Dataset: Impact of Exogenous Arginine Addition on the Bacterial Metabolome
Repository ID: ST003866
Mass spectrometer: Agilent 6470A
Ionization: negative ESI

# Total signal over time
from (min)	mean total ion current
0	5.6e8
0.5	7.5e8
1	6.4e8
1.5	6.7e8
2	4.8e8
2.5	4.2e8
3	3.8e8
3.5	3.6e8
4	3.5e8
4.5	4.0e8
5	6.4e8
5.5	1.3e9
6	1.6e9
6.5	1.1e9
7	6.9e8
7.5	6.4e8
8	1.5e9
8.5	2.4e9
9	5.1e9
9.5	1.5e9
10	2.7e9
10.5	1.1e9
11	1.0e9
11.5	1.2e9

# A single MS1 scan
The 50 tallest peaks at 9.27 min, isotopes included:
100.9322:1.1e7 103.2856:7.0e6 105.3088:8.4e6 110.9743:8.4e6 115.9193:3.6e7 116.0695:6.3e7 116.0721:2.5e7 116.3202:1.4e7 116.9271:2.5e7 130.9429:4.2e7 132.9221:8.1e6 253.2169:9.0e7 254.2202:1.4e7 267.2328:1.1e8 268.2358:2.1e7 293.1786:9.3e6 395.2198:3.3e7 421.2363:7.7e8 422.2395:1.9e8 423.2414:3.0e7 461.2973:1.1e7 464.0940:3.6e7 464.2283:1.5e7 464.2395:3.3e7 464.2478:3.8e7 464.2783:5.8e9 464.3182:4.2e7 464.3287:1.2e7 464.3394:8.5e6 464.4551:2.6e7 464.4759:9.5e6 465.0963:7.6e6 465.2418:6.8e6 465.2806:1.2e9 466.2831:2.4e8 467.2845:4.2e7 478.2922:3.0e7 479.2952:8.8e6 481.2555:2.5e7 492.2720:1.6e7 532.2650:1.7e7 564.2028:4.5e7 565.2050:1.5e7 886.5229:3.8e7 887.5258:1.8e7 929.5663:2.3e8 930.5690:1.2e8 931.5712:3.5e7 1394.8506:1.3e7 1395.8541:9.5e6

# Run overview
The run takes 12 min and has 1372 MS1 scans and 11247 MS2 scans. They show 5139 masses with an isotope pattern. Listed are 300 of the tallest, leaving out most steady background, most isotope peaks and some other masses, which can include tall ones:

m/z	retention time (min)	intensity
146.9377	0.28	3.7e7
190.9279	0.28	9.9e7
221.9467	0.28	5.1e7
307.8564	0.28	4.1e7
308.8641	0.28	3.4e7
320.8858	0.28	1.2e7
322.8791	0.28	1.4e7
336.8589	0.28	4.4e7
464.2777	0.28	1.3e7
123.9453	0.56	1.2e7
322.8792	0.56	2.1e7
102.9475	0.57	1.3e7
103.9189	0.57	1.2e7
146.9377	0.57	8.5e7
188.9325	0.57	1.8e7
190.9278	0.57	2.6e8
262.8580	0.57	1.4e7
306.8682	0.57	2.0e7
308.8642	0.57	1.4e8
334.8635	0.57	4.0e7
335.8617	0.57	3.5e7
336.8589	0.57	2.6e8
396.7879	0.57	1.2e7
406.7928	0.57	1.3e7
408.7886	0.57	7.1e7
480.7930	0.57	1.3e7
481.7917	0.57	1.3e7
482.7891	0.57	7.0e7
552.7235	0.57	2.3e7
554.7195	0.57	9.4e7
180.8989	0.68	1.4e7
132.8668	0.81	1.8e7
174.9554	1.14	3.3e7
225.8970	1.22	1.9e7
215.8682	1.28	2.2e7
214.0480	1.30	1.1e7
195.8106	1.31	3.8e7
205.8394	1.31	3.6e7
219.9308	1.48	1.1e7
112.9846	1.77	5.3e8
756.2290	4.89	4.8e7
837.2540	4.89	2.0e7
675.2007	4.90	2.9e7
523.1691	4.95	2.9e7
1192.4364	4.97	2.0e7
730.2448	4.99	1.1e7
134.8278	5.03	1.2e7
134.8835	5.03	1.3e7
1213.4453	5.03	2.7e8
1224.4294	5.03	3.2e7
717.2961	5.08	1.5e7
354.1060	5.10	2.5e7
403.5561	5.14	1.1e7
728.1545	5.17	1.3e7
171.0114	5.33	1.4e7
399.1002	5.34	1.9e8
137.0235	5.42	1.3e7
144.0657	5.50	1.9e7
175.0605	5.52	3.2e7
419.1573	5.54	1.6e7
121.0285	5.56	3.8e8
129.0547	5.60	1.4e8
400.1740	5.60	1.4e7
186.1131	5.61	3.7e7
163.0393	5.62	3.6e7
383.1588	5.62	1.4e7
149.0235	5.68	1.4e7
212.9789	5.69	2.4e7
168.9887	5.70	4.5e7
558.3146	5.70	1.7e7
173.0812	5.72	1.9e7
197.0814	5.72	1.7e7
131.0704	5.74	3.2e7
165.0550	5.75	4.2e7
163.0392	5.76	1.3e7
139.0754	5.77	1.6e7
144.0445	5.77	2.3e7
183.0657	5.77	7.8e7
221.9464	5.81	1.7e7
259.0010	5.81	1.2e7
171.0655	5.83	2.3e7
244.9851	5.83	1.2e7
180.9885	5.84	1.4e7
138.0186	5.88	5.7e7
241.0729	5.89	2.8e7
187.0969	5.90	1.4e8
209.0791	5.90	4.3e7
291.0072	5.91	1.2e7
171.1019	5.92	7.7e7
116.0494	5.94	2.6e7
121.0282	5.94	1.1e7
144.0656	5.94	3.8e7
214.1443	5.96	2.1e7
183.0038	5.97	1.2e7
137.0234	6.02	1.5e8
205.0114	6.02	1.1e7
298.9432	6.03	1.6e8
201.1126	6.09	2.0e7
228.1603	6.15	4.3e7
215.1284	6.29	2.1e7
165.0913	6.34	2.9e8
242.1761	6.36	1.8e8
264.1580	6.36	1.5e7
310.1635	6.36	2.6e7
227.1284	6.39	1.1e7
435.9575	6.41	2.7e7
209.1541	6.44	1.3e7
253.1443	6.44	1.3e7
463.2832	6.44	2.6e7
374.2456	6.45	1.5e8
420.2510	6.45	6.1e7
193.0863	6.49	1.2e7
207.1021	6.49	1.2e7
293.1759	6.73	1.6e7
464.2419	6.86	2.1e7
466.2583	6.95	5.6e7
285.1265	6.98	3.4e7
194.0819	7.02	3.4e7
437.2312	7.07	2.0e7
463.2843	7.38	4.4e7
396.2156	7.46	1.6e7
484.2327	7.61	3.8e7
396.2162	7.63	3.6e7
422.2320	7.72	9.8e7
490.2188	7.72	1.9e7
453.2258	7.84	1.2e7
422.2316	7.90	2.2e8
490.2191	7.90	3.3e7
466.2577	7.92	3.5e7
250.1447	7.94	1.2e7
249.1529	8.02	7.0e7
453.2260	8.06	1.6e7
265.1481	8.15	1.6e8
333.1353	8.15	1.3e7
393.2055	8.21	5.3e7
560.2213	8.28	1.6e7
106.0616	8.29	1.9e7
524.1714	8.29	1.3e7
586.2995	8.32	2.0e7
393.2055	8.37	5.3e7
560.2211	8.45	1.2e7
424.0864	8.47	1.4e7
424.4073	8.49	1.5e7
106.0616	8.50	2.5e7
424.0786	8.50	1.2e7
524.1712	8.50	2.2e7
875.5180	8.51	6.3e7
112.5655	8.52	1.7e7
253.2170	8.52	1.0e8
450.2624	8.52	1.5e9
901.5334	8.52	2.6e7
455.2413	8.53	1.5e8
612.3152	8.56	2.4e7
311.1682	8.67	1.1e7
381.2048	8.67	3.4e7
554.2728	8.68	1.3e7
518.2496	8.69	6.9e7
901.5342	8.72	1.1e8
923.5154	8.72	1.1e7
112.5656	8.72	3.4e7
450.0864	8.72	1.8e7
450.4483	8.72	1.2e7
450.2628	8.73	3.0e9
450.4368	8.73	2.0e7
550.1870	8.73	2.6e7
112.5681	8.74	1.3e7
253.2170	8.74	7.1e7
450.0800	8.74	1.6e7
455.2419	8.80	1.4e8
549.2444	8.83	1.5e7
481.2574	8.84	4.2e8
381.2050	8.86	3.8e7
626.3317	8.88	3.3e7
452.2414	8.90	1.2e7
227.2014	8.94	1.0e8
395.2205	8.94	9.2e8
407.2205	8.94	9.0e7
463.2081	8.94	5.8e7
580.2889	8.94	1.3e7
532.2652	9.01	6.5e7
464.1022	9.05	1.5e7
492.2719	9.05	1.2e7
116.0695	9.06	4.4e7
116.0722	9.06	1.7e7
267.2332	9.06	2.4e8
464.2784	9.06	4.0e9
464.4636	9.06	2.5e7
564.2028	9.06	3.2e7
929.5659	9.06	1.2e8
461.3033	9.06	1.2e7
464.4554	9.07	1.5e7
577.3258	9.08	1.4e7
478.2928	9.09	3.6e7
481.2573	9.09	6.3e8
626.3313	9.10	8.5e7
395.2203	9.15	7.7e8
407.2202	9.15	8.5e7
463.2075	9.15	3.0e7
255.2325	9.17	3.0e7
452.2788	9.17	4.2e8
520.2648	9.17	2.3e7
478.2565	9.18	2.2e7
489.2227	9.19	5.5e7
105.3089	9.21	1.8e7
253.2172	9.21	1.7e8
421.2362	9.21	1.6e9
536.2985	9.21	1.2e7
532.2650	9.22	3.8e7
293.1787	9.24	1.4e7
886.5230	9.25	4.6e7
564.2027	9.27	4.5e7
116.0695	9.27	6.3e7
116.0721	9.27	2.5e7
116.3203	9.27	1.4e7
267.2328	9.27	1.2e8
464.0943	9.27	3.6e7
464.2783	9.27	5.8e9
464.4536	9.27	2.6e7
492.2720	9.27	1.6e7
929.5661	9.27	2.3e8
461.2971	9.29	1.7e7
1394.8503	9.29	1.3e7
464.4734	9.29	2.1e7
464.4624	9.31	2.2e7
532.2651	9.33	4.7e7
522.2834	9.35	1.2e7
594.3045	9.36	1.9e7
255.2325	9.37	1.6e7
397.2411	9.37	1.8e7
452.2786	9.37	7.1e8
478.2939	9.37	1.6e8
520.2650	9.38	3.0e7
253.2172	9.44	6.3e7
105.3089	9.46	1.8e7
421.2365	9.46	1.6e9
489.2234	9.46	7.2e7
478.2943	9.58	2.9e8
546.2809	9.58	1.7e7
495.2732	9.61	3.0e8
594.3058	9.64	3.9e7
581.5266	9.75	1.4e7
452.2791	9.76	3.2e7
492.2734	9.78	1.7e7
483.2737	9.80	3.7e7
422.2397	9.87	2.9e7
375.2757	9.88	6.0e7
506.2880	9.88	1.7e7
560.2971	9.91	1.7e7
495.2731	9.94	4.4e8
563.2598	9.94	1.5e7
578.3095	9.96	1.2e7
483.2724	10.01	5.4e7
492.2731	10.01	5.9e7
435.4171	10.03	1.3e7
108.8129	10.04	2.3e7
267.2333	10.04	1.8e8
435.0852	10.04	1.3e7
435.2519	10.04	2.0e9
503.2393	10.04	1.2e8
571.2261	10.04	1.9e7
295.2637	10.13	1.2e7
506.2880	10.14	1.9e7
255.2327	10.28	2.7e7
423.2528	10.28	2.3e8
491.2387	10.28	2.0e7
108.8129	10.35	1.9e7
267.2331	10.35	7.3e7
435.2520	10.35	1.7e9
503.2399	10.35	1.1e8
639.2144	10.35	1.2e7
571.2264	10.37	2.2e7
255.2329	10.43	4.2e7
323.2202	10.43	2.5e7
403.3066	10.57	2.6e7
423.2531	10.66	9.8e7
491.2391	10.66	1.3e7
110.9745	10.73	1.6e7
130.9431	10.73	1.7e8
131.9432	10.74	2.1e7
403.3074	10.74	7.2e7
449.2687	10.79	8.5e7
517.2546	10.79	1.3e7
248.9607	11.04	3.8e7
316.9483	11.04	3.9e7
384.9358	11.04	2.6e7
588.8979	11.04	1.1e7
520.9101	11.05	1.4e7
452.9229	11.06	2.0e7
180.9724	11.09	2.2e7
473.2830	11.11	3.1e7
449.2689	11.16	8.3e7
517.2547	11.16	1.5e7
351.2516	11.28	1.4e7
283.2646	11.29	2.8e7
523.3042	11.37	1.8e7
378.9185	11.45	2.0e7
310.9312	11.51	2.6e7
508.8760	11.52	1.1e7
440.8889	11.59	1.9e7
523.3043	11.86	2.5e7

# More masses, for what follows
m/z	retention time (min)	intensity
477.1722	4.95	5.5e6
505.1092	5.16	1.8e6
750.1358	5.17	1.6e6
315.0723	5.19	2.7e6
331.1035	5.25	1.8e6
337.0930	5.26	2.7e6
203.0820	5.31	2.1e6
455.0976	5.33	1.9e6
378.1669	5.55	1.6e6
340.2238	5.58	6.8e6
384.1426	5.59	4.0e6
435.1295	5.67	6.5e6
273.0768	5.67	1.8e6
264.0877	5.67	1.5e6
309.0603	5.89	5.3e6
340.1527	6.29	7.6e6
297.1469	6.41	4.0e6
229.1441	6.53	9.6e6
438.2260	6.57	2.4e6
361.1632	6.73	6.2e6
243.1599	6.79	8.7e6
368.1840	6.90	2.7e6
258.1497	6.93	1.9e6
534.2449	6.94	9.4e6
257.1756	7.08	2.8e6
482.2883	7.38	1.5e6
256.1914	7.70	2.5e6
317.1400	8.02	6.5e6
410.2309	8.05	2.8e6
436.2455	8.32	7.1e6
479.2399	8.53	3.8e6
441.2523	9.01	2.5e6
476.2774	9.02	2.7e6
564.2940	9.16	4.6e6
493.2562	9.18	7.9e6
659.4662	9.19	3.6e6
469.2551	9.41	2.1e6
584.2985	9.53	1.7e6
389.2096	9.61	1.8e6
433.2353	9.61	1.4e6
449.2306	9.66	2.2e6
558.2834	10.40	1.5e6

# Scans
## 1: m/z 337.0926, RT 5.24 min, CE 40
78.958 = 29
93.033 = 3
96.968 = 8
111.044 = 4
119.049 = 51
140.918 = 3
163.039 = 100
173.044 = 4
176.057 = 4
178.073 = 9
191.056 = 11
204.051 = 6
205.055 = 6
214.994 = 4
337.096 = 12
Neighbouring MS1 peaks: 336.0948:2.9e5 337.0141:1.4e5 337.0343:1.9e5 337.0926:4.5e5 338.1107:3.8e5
[M-H]- of C16H18O8, probably O=C(C=Cc1ccc(O)cc1)OC1CC(O)(C(=O)O)CC(O)C1O. Likely class: Organooxygen compounds.
Candidates for C16H18O8 [M-H]-, with the chance of each:
O=C(C=Cc1ccc(O)cc1)OC1CC(O)(C(=O)O)CC(O)C1O, p=0.84
something else, p=0.16
Fragment ions:
119.049 C8H7O- (*C=Cc1ccc(O)cc1)
163.039 C9H7O3- coumarate
173.044 C7H9O5- (*C1CC(O)(C(=O)O)CC(O)C1O)
191.056 C7H11O6- quinate

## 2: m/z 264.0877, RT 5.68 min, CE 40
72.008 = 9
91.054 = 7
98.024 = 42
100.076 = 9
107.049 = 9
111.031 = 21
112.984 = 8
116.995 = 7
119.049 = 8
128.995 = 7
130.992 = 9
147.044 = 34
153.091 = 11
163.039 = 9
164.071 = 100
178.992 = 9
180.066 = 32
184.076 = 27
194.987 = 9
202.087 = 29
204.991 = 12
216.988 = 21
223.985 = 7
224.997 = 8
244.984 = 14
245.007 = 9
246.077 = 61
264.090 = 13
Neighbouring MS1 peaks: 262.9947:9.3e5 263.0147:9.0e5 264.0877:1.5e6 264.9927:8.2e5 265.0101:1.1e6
[M-H]- of C13H15NO5; a weak lead is N-succinyl-phenylalanine, O=C(O)CCC(=O)NC(Cc1ccccc1)C(=O)O or something close to it. Likely class: Carboxylic acids and derivatives.
Candidates for C13H15NO5 [M-H]-, with the chance of each:
N-succinyl-phenylalanine, O=C(O)CCC(=O)NC(Cc1ccccc1)C(=O)O, p=0.29
something else, p=0.71
Fragment ions:
72.008 C2H2NO2- (C11H12O3 lost)
91.054 C7H7- (C6H7NO5 lost)
98.024 C4H4NO2- (C9H10O3 lost)
100.076 C5H10NO- (C8H4O4 lost)
107.049 C7H7O- (C6H7NO4 lost)
111.031 C5H5NO2-•
119.049 C8H7O- (C5H7NO4 lost)
147.044 C9H7O2- (C4H7NO3 lost)
163.039 C9H7O3- (C4H7NO2 lost)
164.071 C9H10NO2- (C4H4O3 lost)
180.066 C9H10NO3- (C4H4O2 lost)
184.076 C12H10NO- (CH4O4 lost)
202.087 C12H12NO2- (CH2O3 lost)
246.077 C13H12NO4- (H2O lost)

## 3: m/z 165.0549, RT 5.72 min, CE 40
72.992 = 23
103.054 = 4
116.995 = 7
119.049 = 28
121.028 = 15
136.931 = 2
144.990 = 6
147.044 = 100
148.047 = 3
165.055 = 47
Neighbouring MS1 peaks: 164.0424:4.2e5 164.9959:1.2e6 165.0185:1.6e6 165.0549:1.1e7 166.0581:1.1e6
[M-H]-, C9H10O3, O=C(O)C(O)Cc1ccccc1, 3-phenyllactic acid [level 2] Ambiguous: Tropic acid (O=C(O)C(CO)c1ccccc1) fits too.
Fragment ions:
72.992 C2HO3- (C7H8 lost)
103.054 C8H7- (CH2O3 lost)
119.049 C8H7O- (CH2O2 lost)
147.044 C9H7O2- (H2O lost)
165.055 C9H9O3- precursor

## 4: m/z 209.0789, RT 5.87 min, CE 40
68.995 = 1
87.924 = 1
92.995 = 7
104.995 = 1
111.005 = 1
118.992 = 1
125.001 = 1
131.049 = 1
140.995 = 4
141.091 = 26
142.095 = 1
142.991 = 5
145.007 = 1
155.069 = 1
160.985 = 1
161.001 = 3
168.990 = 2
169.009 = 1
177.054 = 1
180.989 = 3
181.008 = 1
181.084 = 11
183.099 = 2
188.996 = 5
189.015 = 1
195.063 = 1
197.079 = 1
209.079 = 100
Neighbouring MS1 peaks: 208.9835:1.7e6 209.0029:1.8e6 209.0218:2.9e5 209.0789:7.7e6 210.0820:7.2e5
[M+Na-2H]- of C9H16O4, probably Azelaic acid, O=C(O)CCCCCCCC(=O)O. Likely class: Fatty Acyls. Another ion of the same compound would help confirm this.
Fragment ions:
92.995 C3H2NaO2- (C6H12O2 lost)
141.091 C8H13O2- (*CCCCCCCC(=O)O)
181.084 C8H14NaO3- (CO lost)
195.063 C8H12NaO4- (CH2 lost)
209.079 C9H14NaO4- precursor

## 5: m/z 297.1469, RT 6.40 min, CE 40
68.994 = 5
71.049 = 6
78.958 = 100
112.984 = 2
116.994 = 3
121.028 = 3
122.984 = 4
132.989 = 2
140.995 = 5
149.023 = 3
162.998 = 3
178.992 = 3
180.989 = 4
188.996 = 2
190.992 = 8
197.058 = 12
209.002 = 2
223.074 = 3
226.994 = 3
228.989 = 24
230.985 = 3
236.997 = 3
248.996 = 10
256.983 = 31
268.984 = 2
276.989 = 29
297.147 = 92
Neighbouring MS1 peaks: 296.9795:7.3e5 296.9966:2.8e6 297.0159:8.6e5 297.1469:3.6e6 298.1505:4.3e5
Likely Bis(2-butoxyethyl) hydrogen phosphate, CCCCOCCOP(=O)(O)OCCOCCCC or a close isomer (C12H27O6P, [M-H]-). The spectrum may be mixed.
Candidates for C12H27O6P [M-H]-, with the chance of each:
Bis(2-butoxyethyl) hydrogen phosphate, CCCCOCCOP(=O)(O)OCCOCCCC, p=0.43
bis[2-[(2-methylpropan-2-yl)oxy]ethyl] hydrogen phosphate, CC(C)(C)OCCOP(=O)(O)OCCOC(C)(C)C, p=0.06
bis(2-butan-2-yloxyethyl) hydrogen phosphate, CCC(C)OCCOP(=O)(O)OCCOC(C)CC, p=0.04
something else, p=0.47
Fragment ions:
71.049 C4H7O-
78.958 O3P-
122.984 C2H4O4P- (C10H22O2 lost)
140.995 C2H6O5P- (C10H20O lost)
197.058 C6H14O5P- (C6H12O lost)
297.147 C12H26O6P- precursor

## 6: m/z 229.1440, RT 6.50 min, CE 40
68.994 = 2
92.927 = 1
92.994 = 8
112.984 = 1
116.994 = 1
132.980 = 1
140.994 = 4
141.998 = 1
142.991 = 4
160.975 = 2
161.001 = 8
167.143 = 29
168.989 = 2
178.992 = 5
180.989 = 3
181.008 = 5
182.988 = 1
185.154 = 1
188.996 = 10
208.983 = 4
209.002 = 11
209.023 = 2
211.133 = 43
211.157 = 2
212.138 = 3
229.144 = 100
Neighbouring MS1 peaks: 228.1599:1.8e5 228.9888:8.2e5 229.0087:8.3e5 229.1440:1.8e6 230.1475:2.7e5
Tentatively the lipid FA 12:1;O2 (C12H22O4, [M-H]-). The spectrum may be mixed.
Fragment ions:
167.143 C11H19O- (CH2O3 lost)
211.133 C12H19O3- (H2O lost)
229.144 C12H21O4- precursor

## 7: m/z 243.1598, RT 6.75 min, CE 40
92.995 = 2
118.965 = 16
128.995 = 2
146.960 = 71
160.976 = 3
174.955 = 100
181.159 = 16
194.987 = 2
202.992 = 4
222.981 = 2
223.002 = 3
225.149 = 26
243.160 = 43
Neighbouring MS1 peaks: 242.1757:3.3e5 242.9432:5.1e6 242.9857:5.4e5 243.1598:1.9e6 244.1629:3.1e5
Likely Brassylic acid, O=C(O)CCCCCCCCCCCC(=O)O or a close isomer (C13H24O4, [M-H]-). Much of the strong signal is not assigned to this ion. The spectrum may be mixed.

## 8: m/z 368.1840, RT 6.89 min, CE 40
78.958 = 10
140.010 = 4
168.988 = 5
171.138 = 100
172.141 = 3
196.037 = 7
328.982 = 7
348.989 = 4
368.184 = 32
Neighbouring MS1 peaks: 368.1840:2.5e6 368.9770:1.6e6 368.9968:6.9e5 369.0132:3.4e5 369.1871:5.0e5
Lipid: LPE 10:0 (C15H32NO7P, [M-H]-). The spectrum gives chain length, not branching or attachment site.
Fragment ions:
78.958 O3P-
171.138 C10H19O2- (C5H12NO5P lost)
196.037 C5H11NO5P- (C10H20O2 lost)
368.184 C15H31NO7P- precursor

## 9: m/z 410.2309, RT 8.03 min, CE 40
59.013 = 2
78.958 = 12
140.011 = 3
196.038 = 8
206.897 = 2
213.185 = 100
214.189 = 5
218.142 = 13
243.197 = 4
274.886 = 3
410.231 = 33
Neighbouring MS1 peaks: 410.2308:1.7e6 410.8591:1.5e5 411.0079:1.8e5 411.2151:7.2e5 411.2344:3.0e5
LPE 13:0, C18H38NO7P, [M-H]-; lysophosphatidylethanolamine by its class-specific fragments.
Fragment ions:
78.958 O3P-
196.038 C5H11NO5P-
213.185 C13H25O2- (C5H12NO5P lost)
410.231 C18H37NO7P- precursor

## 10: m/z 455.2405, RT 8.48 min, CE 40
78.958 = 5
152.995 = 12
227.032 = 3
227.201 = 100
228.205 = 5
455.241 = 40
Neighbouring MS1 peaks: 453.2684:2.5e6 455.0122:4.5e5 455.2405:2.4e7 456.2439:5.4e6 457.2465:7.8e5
LPG 14:0, C20H41O9P, [M-H]-; lysophosphatidylglycerol by its class-specific fragments.
Fragment ions:
78.958 O3P-
152.995 C3H6O5P-
227.201 C14H27O2-
455.241 C20H40O9P- precursor

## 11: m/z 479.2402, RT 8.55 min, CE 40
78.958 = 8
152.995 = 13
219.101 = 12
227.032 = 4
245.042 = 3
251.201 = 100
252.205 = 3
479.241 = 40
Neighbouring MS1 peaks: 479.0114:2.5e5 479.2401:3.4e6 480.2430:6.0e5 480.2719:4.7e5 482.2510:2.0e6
[M-H]- of LPG 16:2, C22H41O9P (rule-based lipid annotation). Double-bond position and branching are not determined.
Fragment ions:
78.958 O3P-
152.995 C3H6O5P-
219.101 C13H15O3-
251.201 C16H27O2-
479.241 C22H40O9P- precursor

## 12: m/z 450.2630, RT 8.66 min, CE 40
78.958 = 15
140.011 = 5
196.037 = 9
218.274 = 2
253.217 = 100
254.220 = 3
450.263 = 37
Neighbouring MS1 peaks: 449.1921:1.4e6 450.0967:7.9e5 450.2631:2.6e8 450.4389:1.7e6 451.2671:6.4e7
LPE 16:1, C21H42NO7P, [M-H]-; lysophosphatidylethanolamine by its class-specific fragments. The chain is known only by its carbons and double bonds.
Fragment ions:
78.958 O3P-
140.011 C2H7NO4P-
196.037 C5H11NO5P-
450.263 C21H41NO7P- precursor

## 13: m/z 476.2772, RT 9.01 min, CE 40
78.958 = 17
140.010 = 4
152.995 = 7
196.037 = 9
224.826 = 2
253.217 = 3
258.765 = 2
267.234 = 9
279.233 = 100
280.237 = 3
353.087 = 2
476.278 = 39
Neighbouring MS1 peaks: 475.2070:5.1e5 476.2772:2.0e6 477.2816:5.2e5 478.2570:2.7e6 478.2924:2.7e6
[M-H]- of LPE 18:2, C23H44NO7P (rule-based lipid annotation).
Fragment ions:
78.958 O3P-
152.995 C3H6O5P-
196.037 C5H11NO5P-
279.233 C18H31O2- (C5H12NO5P lost)
476.278 C23H43NO7P- precursor

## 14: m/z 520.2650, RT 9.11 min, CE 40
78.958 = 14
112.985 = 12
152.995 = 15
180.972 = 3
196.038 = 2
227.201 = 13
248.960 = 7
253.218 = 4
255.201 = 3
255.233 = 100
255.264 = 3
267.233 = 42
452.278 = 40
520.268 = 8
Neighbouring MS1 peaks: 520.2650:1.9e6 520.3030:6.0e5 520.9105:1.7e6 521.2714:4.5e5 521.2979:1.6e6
Tentatively the lipid LPS 18:2 (C24H44NO9P, [M-H]-). The spectrum may be mixed.
Fragment ions:
78.958 O3P-
152.995 C3H6O5P-
227.201 C14H27O2-
255.233 C16H31O2-
267.233 C17H31O2-
520.268 C24H43NO9P- precursor

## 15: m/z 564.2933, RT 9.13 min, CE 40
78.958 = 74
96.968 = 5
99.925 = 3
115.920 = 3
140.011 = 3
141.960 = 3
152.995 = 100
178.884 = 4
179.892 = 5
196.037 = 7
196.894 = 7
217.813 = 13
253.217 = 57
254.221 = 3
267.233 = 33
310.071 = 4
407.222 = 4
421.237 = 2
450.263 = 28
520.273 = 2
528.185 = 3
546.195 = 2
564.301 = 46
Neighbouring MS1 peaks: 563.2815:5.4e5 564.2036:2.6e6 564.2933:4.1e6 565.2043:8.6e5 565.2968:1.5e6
Likely the lipid PS 20:1 (C26H48NO10P, [M-H]-).
Fragment ions:
78.958 O3P-
96.968 H2O4P-
152.995 C3H6O5P-
196.037 C5H11NO5P-
253.217 C16H29O2-

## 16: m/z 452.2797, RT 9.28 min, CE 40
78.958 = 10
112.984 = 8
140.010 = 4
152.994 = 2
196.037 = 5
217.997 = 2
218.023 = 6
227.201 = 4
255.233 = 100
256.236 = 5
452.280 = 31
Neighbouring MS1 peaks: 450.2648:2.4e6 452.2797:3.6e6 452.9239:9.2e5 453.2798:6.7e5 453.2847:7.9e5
Fragments are those of a lysophosphatidylethanolamine. Mass fits LPE 16:0, C21H44NO7P, as [M-H]-. The spectrum gives chain length, not branching or attachment site.
Fragment ions:
78.958 O3P-
196.037 C5H11NO5P-
227.201 C14H27O2-
452.280 C21H43NO7P- precursor

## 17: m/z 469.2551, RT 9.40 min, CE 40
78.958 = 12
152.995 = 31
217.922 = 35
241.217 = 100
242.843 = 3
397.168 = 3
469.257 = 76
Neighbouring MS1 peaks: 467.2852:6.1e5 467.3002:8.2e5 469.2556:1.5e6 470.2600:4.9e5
Likely the lipid LPG 15:0 (C21H43O9P, [M-H]-).
Fragment ions:
78.958 O3P-
152.995 C3H6O5P-
241.217 C15H29O2-
469.257 C21H42O9P- precursor

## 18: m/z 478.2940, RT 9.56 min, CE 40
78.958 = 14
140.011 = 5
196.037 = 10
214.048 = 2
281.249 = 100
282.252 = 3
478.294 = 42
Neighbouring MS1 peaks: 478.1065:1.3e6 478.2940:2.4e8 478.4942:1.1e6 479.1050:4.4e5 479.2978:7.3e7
LPE 18:1, C23H46NO7P, [M-H]-; lysophosphatidylethanolamine by its class-specific fragments.
Fragment ions:
78.958 O3P-
140.011 C2H7NO4P-
196.037 C5H11NO5P-
478.294 C23H45NO7P- precursor

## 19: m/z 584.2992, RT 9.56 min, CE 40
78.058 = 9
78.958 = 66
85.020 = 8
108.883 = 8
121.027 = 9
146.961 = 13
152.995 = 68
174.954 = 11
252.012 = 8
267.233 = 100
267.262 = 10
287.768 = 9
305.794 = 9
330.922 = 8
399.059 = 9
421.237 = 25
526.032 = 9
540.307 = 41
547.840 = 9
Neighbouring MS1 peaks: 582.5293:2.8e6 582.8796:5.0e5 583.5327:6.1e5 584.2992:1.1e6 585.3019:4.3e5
Tentatively the lipid LPS 23:5 (C29H48NO9P, [M-H]-).
Fragment ions:
78.958 O3P-
152.995 C3H6O5P-
267.233 C17H31O2-
421.237 C27H33O4-
540.307 C28H47NO7P- (CO2 lost)

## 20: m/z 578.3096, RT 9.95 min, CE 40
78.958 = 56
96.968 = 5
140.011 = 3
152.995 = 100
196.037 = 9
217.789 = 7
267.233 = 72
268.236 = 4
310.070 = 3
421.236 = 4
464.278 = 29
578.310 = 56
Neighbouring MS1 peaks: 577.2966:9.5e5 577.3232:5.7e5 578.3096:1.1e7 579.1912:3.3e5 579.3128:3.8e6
Lipid PS 21:1 (C27H50NO10P, [M-H]-); chains and positions are not fixed.
Fragment ions:
78.958 O3P-
96.968 H2O4P-
152.995 C3H6O5P-
196.037 C5H11NO5P-
578.310 C27H49NO10P- precursor

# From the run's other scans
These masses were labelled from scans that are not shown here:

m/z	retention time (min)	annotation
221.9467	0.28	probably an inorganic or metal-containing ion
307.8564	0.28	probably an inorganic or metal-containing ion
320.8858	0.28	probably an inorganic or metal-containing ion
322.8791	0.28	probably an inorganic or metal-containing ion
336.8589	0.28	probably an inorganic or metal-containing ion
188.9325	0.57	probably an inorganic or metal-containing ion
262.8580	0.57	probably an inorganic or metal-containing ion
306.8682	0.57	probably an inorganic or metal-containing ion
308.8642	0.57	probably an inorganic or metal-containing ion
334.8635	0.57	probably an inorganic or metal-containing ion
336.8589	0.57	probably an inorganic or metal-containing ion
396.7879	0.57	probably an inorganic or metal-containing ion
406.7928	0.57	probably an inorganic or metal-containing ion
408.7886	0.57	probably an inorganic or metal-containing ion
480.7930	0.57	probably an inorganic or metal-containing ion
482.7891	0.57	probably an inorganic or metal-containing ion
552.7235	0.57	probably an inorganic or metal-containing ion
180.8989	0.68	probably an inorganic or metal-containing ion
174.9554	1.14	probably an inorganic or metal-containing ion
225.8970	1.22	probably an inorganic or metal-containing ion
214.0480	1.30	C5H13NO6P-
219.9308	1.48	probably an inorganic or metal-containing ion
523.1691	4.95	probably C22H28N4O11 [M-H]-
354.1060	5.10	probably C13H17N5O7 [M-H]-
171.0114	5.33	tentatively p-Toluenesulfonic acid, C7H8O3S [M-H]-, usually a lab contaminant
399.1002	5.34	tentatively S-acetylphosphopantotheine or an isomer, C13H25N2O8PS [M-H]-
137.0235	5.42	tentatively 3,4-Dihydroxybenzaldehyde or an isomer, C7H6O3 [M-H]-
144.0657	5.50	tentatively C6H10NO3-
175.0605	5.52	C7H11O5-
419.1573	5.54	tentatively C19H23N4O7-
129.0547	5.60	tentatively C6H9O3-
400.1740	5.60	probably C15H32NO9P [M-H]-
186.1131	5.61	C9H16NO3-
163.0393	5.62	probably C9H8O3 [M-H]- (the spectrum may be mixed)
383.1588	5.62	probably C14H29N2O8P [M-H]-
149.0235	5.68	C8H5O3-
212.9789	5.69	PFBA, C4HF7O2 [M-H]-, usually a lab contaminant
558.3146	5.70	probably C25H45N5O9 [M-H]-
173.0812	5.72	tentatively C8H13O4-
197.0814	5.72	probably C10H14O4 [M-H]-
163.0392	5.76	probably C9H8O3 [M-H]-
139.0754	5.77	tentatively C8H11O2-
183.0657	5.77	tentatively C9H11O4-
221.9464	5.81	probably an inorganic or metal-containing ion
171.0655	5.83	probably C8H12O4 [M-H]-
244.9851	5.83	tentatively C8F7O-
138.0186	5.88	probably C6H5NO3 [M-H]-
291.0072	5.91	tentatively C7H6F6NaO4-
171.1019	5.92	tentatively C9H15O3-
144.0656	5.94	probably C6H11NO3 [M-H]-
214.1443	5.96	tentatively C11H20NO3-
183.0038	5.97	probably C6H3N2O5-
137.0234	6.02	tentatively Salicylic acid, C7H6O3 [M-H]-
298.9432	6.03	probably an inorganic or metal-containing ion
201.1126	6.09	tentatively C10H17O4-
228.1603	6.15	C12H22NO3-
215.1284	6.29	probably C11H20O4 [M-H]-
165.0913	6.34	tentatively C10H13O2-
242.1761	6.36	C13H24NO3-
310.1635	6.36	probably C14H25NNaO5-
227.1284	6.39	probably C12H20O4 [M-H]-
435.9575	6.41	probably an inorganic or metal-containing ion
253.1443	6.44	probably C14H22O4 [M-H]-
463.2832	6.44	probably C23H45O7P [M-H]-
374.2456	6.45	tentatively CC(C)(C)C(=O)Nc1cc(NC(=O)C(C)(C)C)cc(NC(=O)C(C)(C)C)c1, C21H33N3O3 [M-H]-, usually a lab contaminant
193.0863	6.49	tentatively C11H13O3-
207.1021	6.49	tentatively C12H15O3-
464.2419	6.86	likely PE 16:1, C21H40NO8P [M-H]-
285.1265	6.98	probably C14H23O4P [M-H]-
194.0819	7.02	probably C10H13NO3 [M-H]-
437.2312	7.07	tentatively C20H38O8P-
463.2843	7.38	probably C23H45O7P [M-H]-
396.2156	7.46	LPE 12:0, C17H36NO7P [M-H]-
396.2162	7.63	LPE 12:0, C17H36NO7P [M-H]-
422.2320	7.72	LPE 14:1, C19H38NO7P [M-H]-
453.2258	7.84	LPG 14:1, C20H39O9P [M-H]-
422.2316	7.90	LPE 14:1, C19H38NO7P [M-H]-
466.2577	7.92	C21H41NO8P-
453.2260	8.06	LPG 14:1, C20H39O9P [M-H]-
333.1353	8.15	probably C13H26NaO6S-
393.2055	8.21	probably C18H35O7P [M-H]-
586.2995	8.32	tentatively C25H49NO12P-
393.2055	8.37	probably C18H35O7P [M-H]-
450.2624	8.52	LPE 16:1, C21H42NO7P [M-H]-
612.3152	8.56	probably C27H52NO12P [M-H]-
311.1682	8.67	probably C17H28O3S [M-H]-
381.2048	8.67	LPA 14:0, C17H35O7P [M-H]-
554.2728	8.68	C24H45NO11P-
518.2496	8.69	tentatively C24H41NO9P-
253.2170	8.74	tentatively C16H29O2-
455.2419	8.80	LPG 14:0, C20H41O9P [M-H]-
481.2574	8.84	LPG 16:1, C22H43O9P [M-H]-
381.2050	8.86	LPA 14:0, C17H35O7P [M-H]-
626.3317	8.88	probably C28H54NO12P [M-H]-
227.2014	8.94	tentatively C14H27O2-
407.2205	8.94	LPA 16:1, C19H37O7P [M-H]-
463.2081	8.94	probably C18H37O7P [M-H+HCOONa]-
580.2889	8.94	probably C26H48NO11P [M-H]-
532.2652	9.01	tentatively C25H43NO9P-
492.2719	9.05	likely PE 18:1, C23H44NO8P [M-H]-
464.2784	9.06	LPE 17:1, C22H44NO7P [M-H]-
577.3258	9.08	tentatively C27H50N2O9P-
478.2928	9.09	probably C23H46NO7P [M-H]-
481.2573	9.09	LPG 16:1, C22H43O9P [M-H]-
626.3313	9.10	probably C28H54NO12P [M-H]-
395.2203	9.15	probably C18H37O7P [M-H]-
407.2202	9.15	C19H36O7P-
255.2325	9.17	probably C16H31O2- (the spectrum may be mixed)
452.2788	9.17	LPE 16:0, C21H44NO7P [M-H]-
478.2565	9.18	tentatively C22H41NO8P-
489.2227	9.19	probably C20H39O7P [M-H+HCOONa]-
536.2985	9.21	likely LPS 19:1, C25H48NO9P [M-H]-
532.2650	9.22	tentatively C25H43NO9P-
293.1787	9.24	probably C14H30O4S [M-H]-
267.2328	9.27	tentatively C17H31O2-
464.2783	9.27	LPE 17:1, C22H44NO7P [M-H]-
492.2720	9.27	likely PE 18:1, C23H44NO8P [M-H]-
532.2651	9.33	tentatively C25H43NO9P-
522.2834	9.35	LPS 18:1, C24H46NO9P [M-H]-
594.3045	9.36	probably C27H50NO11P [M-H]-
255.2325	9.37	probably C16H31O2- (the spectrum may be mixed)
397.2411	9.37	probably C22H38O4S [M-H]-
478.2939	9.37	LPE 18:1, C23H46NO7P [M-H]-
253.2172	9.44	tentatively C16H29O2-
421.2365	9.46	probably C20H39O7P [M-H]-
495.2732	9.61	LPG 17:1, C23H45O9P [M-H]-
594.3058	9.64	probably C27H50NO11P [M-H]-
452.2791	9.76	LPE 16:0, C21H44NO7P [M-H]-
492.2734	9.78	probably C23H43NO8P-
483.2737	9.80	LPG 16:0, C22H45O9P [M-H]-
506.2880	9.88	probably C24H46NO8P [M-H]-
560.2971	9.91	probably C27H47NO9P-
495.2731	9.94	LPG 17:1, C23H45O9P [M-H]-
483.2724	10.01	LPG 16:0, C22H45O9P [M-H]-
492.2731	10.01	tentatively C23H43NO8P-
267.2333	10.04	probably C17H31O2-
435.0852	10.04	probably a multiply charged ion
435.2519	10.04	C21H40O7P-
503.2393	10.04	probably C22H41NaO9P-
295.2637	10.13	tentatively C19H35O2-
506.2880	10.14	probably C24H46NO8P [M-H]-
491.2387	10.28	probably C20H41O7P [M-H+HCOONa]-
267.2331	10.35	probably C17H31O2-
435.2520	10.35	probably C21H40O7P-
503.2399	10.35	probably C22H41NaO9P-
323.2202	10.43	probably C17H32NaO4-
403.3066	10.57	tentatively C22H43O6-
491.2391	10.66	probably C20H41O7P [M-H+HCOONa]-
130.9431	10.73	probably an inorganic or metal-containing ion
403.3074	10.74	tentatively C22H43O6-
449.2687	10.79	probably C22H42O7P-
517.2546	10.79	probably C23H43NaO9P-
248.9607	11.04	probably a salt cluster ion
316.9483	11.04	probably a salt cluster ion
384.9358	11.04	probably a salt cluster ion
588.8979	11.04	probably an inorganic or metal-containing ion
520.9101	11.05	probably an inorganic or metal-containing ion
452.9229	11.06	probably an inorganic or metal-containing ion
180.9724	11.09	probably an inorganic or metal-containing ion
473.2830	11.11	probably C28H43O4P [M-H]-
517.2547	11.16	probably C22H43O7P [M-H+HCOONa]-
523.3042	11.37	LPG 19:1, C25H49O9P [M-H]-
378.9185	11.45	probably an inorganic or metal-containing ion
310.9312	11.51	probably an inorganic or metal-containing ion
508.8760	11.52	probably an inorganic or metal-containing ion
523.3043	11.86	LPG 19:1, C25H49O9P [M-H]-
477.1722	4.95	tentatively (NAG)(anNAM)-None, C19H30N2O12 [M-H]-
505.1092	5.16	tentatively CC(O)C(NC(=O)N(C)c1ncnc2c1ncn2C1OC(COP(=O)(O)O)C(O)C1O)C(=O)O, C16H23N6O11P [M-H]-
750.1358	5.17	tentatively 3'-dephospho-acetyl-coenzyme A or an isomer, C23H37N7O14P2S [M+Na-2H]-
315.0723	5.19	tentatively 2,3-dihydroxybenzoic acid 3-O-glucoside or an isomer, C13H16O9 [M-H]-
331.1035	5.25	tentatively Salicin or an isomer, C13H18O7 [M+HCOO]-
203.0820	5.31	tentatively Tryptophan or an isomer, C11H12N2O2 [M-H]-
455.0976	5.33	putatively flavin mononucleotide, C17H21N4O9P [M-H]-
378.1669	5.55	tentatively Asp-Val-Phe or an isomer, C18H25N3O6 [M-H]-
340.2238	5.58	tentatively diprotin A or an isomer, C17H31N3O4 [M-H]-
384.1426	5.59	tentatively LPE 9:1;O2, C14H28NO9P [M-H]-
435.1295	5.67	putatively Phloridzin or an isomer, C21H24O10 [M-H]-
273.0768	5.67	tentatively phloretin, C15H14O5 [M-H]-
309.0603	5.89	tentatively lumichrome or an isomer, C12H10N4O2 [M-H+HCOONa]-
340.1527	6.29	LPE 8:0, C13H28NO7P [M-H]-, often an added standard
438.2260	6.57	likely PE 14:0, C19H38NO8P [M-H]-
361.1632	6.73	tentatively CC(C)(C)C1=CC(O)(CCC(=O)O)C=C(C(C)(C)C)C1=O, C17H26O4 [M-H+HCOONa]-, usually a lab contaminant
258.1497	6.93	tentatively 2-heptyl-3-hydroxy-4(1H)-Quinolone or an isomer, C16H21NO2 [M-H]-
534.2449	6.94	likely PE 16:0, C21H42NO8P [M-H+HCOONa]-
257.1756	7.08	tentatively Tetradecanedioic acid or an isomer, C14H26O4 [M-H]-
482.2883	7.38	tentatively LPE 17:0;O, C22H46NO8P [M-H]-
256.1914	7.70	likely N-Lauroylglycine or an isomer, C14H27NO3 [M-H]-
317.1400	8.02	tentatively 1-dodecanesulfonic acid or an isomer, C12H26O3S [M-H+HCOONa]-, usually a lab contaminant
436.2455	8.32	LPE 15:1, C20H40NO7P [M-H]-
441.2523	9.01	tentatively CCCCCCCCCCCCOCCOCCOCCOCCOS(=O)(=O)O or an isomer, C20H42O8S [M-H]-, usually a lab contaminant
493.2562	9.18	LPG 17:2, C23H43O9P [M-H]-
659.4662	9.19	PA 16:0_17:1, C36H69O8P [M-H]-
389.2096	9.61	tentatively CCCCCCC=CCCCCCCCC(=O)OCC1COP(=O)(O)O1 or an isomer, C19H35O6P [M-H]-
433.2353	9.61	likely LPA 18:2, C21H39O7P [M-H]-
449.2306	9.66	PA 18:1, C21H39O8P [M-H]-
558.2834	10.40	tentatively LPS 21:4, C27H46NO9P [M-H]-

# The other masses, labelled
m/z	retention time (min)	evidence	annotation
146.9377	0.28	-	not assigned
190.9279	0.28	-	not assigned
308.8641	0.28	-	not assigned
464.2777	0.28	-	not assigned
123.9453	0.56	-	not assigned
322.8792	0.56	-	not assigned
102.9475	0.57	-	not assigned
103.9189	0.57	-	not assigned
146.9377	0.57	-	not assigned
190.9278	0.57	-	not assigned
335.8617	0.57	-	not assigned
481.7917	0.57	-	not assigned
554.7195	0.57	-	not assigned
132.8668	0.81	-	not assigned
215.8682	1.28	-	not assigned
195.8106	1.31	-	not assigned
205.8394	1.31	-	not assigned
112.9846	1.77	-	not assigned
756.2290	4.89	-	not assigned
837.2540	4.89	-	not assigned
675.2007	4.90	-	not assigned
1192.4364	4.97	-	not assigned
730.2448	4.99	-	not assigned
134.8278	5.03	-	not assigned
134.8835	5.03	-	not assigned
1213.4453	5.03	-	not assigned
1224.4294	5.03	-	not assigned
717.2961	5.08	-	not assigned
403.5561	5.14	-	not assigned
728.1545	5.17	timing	probably [M-H]- of the molecule that gives 750.1358 (tentatively 3'-dephospho-acetyl-coenzyme A or an isomer)
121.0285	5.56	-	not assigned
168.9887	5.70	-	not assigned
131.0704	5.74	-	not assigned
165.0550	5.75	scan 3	putatively 3-phenyllactic acid or an isomer, C9H10O3 [M-H]-
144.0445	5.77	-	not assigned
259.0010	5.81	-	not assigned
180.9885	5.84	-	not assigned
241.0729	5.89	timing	probably [M-H]- of the molecule that gives 309.0603 (tentatively lumichrome or an isomer)
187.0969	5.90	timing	probably [M-H]- of the molecule that gives 209.0791 (likely Azelaic acid)
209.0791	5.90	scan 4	likely Azelaic acid, C9H16O4 [M+Na-2H]-
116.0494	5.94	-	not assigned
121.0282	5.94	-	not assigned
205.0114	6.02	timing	probably [M-H+HCOONa]- of the molecule that gives 137.0234 (tentatively Salicylic acid)
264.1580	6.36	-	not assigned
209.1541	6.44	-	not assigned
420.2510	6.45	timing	probably [M+HCOO]- of the molecule that gives 374.2456 (C21H33N3O3), usually a lab contaminant
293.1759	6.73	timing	probably [M-H]- of the molecule that gives 361.1632 (tentatively CC(C)(C)C1=CC(O)(CCC(=O)O)C=C(C(C)(C)C)C1=O), usually a lab contaminant
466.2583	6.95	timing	probably [M-H]- of the molecule that gives 534.2449 (likely PE 16:0)
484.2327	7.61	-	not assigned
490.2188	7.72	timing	probably [M-H+HCOONa]- of the molecule that gives 422.2320 (LPE 14:1)
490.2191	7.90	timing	probably [M-H+HCOONa]- of the molecule that gives 422.2316 (LPE 14:1)
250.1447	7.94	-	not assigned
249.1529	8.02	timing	probably [M-H]- of the molecule that gives 317.1400 (tentatively 1-dodecanesulfonic acid or an isomer), usually a lab contaminant
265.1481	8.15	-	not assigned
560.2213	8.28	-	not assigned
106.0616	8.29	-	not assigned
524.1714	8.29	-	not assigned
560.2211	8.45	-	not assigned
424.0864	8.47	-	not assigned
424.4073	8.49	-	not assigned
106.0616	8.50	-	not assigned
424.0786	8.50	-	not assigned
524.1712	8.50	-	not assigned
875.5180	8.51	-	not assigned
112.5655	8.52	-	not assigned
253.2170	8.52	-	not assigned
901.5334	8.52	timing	probably [2M-H]- of the molecule that gives 450.2624 (LPE 16:1)
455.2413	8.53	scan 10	LPG 14:0, C20H41O9P [M-H]-
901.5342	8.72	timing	probably [2M-H]- of the molecule that gives 450.2628 (LPE 16:1)
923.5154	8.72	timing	probably [2M+Na-2H]- of the molecule that gives 450.2628 (LPE 16:1)
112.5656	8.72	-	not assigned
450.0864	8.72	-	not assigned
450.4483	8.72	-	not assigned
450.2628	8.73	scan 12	LPE 16:1, C21H42NO7P [M-H]-
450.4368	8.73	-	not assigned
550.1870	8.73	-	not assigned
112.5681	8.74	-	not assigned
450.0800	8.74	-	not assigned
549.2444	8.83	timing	probably [M-H+HCOONa]- of the molecule that gives 481.2574 (LPG 16:1)
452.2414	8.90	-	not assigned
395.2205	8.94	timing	probably [M-H]- of the molecule that gives 463.2081 (C18H37O7P)
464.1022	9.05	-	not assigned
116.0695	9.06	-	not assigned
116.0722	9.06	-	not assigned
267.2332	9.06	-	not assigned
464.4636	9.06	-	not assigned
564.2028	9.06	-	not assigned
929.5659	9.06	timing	probably [2M-H]- of the molecule that gives 464.2784 (LPE 17:1)
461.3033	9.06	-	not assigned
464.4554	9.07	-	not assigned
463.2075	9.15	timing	probably [M-H+HCOONa]- of the molecule that gives 395.2203 (C18H37O7P)
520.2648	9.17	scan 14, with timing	tentatively LPS 18:2, C24H44NO9P [M-H]- (the spectrum may be mixed), though it may just be [M-H+HCOONa]- of the molecule that gives 452.2788 (LPE 16:0)
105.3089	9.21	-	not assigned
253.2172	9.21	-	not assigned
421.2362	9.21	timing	probably [M-H]- of the molecule that gives 489.2227 (C20H39O7P)
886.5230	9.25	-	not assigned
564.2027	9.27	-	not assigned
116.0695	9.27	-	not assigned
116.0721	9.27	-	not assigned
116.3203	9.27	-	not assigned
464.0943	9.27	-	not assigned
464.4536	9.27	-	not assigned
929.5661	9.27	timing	probably [2M-H]- of the molecule that gives 464.2783 (LPE 17:1)
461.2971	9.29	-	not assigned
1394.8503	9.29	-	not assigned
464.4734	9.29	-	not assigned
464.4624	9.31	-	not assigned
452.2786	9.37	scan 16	LPE 16:0, C21H44NO7P [M-H]-
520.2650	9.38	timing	probably [M-H+HCOONa]- of the molecule that gives 452.2786 (LPE 16:0)
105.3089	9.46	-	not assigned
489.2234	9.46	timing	probably [M-H+HCOONa]- of the molecule that gives 421.2365 (C20H39O7P)
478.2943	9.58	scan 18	LPE 18:1, C23H46NO7P [M-H]-
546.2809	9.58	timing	probably [M-H+HCOONa]- of the molecule that gives 478.2943 (LPE 18:1)
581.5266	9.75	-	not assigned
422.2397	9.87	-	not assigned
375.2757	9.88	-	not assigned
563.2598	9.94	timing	probably [M-H+HCOONa]- of the molecule that gives 495.2731 (LPG 17:1)
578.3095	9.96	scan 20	PS 21:1, C27H50NO10P [M-H]-
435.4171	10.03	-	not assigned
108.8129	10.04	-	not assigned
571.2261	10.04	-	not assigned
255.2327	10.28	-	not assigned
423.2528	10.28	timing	probably [M-H]- of the molecule that gives 491.2387 (C20H41O7P)
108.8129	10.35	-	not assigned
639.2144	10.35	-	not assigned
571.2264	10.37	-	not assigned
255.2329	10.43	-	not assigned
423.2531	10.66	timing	probably [M-H]- of the molecule that gives 491.2391 (C20H41O7P)
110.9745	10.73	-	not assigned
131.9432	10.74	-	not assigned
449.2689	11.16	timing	probably [M-H]- of the molecule that gives 517.2547 (C22H43O7P)
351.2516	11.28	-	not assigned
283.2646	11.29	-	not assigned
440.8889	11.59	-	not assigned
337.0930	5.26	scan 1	likely O=C(C=Cc1ccc(O)cc1)OC1CC(O)(C(=O)O)CC(O)C1O, C16H18O8 [M-H]-
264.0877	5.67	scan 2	tentatively N-succinyl-phenylalanine or an isomer, C13H15NO5 [M-H]-
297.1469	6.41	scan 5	likely Bis(2-butoxyethyl) hydrogen phosphate or an isomer, C12H27O6P [M-H]- (the spectrum may be mixed), usually a lab contaminant
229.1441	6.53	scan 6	tentatively FA 12:1;O2, C12H22O4 [M-H]- (the spectrum may be mixed)
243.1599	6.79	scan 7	likely Brassylic acid or an isomer, C13H24O4 [M-H]- (the spectrum may be mixed), usually a lab contaminant
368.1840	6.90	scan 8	LPE 10:0, C15H32NO7P [M-H]-
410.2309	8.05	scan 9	LPE 13:0, C18H38NO7P [M-H]-
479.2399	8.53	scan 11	LPG 16:2, C22H41O9P [M-H]-
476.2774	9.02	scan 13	LPE 18:2, C23H44NO7P [M-H]-
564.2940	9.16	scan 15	likely PS 20:1, C26H48NO10P [M-H]-
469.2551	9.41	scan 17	likely LPG 15:0, C21H43O9P [M-H]-
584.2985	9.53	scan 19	tentatively LPS 23:5, C29H48NO9P [M-H]-

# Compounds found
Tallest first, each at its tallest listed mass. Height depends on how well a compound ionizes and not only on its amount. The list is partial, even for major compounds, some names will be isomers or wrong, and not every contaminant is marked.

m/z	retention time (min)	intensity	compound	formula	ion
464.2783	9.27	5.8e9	LPE 17:1	C22H44NO7P	[M-H]-
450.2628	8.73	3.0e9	LPE 16:1	C21H42NO7P	[M-H]-
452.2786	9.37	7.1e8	LPE 16:0	C21H44NO7P	[M-H]-
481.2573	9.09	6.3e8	LPG 16:1	C22H43O9P	[M-H]-
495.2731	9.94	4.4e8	LPG 17:1	C23H45O9P	[M-H]-
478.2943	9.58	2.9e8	LPE 18:1	C23H46NO7P	[M-H]-
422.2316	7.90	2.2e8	LPE 14:1	C19H38NO7P	[M-H]-
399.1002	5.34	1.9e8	tentatively S-acetylphosphopantotheine or an isomer	C13H25N2O8PS	[M-H]-
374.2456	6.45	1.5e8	tentatively CC(C)(C)C(=O)Nc1cc(NC(=O)C(C)(C)C)cc(NC(=O)C(C)(C)C)c1, usually a lab contaminant	C21H33N3O3	[M-H]-
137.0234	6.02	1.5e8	tentatively Salicylic acid	C7H6O3	[M-H]-
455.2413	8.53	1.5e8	LPG 14:0	C20H41O9P	[M-H]-
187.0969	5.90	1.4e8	likely Azelaic acid	C9H16O4	probably [M-H]-
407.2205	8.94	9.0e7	LPA 16:1	C19H37O7P	[M-H]-
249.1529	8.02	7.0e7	tentatively 1-dodecanesulfonic acid or an isomer, usually a lab contaminant	C12H26O3S	probably [M-H]-
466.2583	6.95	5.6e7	likely PE 16:0	C21H42NO8P	probably [M-H]-
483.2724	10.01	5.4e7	LPG 16:0	C22H45O9P	[M-H]-
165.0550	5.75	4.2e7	putatively 3-phenyllactic acid or an isomer	C9H10O3	[M-H]-
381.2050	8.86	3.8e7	LPA 14:0	C17H35O7P	[M-H]-
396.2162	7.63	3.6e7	LPE 12:0	C17H36NO7P	[M-H]-
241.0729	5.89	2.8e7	tentatively lumichrome or an isomer	C12H10N4O2	probably [M-H]-
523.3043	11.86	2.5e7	LPG 19:1	C25H49O9P	[M-H]-
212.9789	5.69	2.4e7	PFBA, usually a lab contaminant	C4HF7O2	[M-H]-
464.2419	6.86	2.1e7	likely PE 16:1	C21H40NO8P	[M-H]-
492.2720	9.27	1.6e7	likely PE 18:1	C23H44NO8P	[M-H]-
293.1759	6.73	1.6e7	tentatively CC(C)(C)C1=CC(O)(CCC(=O)O)C=C(C(C)(C)C)C1=O, usually a lab contaminant	C17H26O4	probably [M-H]-
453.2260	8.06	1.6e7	LPG 14:1	C20H39O9P	[M-H]-
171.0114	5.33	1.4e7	tentatively p-Toluenesulfonic acid, usually a lab contaminant	C7H8O3S	[M-H]-
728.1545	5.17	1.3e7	tentatively 3'-dephospho-acetyl-coenzyme A or an isomer	C23H37N7O14P2S	probably [M-H]-
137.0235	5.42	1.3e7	tentatively 3,4-Dihydroxybenzaldehyde or an isomer	C7H6O3	[M-H]-
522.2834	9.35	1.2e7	LPS 18:1	C24H46NO9P	[M-H]-
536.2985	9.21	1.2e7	likely LPS 19:1	C25H48NO9P	[M-H]-
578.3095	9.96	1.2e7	PS 21:1	C27H50NO10P	[M-H]-
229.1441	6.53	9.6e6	tentatively FA 12:1;O2 (the spectrum may be mixed)	C12H22O4	[M-H]-
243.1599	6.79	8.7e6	likely Brassylic acid or an isomer (the spectrum may be mixed), usually a lab contaminant	C13H24O4	[M-H]-
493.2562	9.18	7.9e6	LPG 17:2	C23H43O9P	[M-H]-
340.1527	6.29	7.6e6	LPE 8:0, often an added standard	C13H28NO7P	[M-H]-
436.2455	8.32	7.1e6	LPE 15:1	C20H40NO7P	[M-H]-
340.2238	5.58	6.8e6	tentatively diprotin A or an isomer	C17H31N3O4	[M-H]-
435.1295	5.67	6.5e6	putatively Phloridzin or an isomer	C21H24O10	[M-H]-
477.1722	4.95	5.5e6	tentatively (NAG)(anNAM)-None	C19H30N2O12	[M-H]-
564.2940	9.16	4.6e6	likely PS 20:1	C26H48NO10P	[M-H]-
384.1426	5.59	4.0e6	tentatively LPE 9:1;O2	C14H28NO9P	[M-H]-
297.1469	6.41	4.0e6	likely Bis(2-butoxyethyl) hydrogen phosphate or an isomer (the spectrum may be mixed), usually a lab contaminant	C12H27O6P	[M-H]-
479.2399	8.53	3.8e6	LPG 16:2	C22H41O9P	[M-H]-
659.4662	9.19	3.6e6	PA 16:0_17:1	C36H69O8P	[M-H]-
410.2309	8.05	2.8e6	LPE 13:0	C18H38NO7P	[M-H]-
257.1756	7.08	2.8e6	tentatively Tetradecanedioic acid or an isomer	C14H26O4	[M-H]-
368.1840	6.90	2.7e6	LPE 10:0	C15H32NO7P	[M-H]-
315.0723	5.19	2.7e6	tentatively 2,3-dihydroxybenzoic acid 3-O-glucoside or an isomer	C13H16O9	[M-H]-
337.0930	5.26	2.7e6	likely O=C(C=Cc1ccc(O)cc1)OC1CC(O)(C(=O)O)CC(O)C1O	C16H18O8	[M-H]-
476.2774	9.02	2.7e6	LPE 18:2	C23H44NO7P	[M-H]-
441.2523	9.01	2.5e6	tentatively CCCCCCCCCCCCOCCOCCOCCOCCOS(=O)(=O)O or an isomer, usually a lab contaminant	C20H42O8S	[M-H]-
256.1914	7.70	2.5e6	likely N-Lauroylglycine or an isomer	C14H27NO3	[M-H]-
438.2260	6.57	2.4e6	likely PE 14:0	C19H38NO8P	[M-H]-
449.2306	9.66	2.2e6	PA 18:1	C21H39O8P	[M-H]-
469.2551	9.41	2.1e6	likely LPG 15:0	C21H43O9P	[M-H]-
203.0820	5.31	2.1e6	tentatively Tryptophan or an isomer	C11H12N2O2	[M-H]-
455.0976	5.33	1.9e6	putatively flavin mononucleotide	C17H21N4O9P	[M-H]-
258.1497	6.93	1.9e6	tentatively 2-heptyl-3-hydroxy-4(1H)-Quinolone or an isomer	C16H21NO2	[M-H]-
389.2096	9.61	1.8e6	tentatively CCCCCCC=CCCCCCCCC(=O)OCC1COP(=O)(O)O1 or an isomer	C19H35O6P	[M-H]-
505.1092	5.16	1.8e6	tentatively CC(O)C(NC(=O)N(C)c1ncnc2c1ncn2C1OC(COP(=O)(O)O)C(O)C1O)C(=O)O	C16H23N6O11P	[M-H]-
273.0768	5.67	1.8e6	tentatively phloretin	C15H14O5	[M-H]-
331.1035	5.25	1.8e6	tentatively Salicin or an isomer	C13H18O7	[M+HCOO]-
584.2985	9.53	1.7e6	tentatively LPS 23:5	C29H48NO9P	[M-H]-
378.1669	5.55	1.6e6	tentatively Asp-Val-Phe or an isomer	C18H25N3O6	[M-H]-
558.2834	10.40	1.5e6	tentatively LPS 21:4	C27H46NO9P	[M-H]-
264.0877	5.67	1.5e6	tentatively N-succinyl-phenylalanine or an isomer	C13H15NO5	[M-H]-
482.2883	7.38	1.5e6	tentatively LPE 17:0;O	C22H46NO8P	[M-H]-
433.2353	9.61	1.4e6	likely LPA 18:2	C21H39O7P	[M-H]-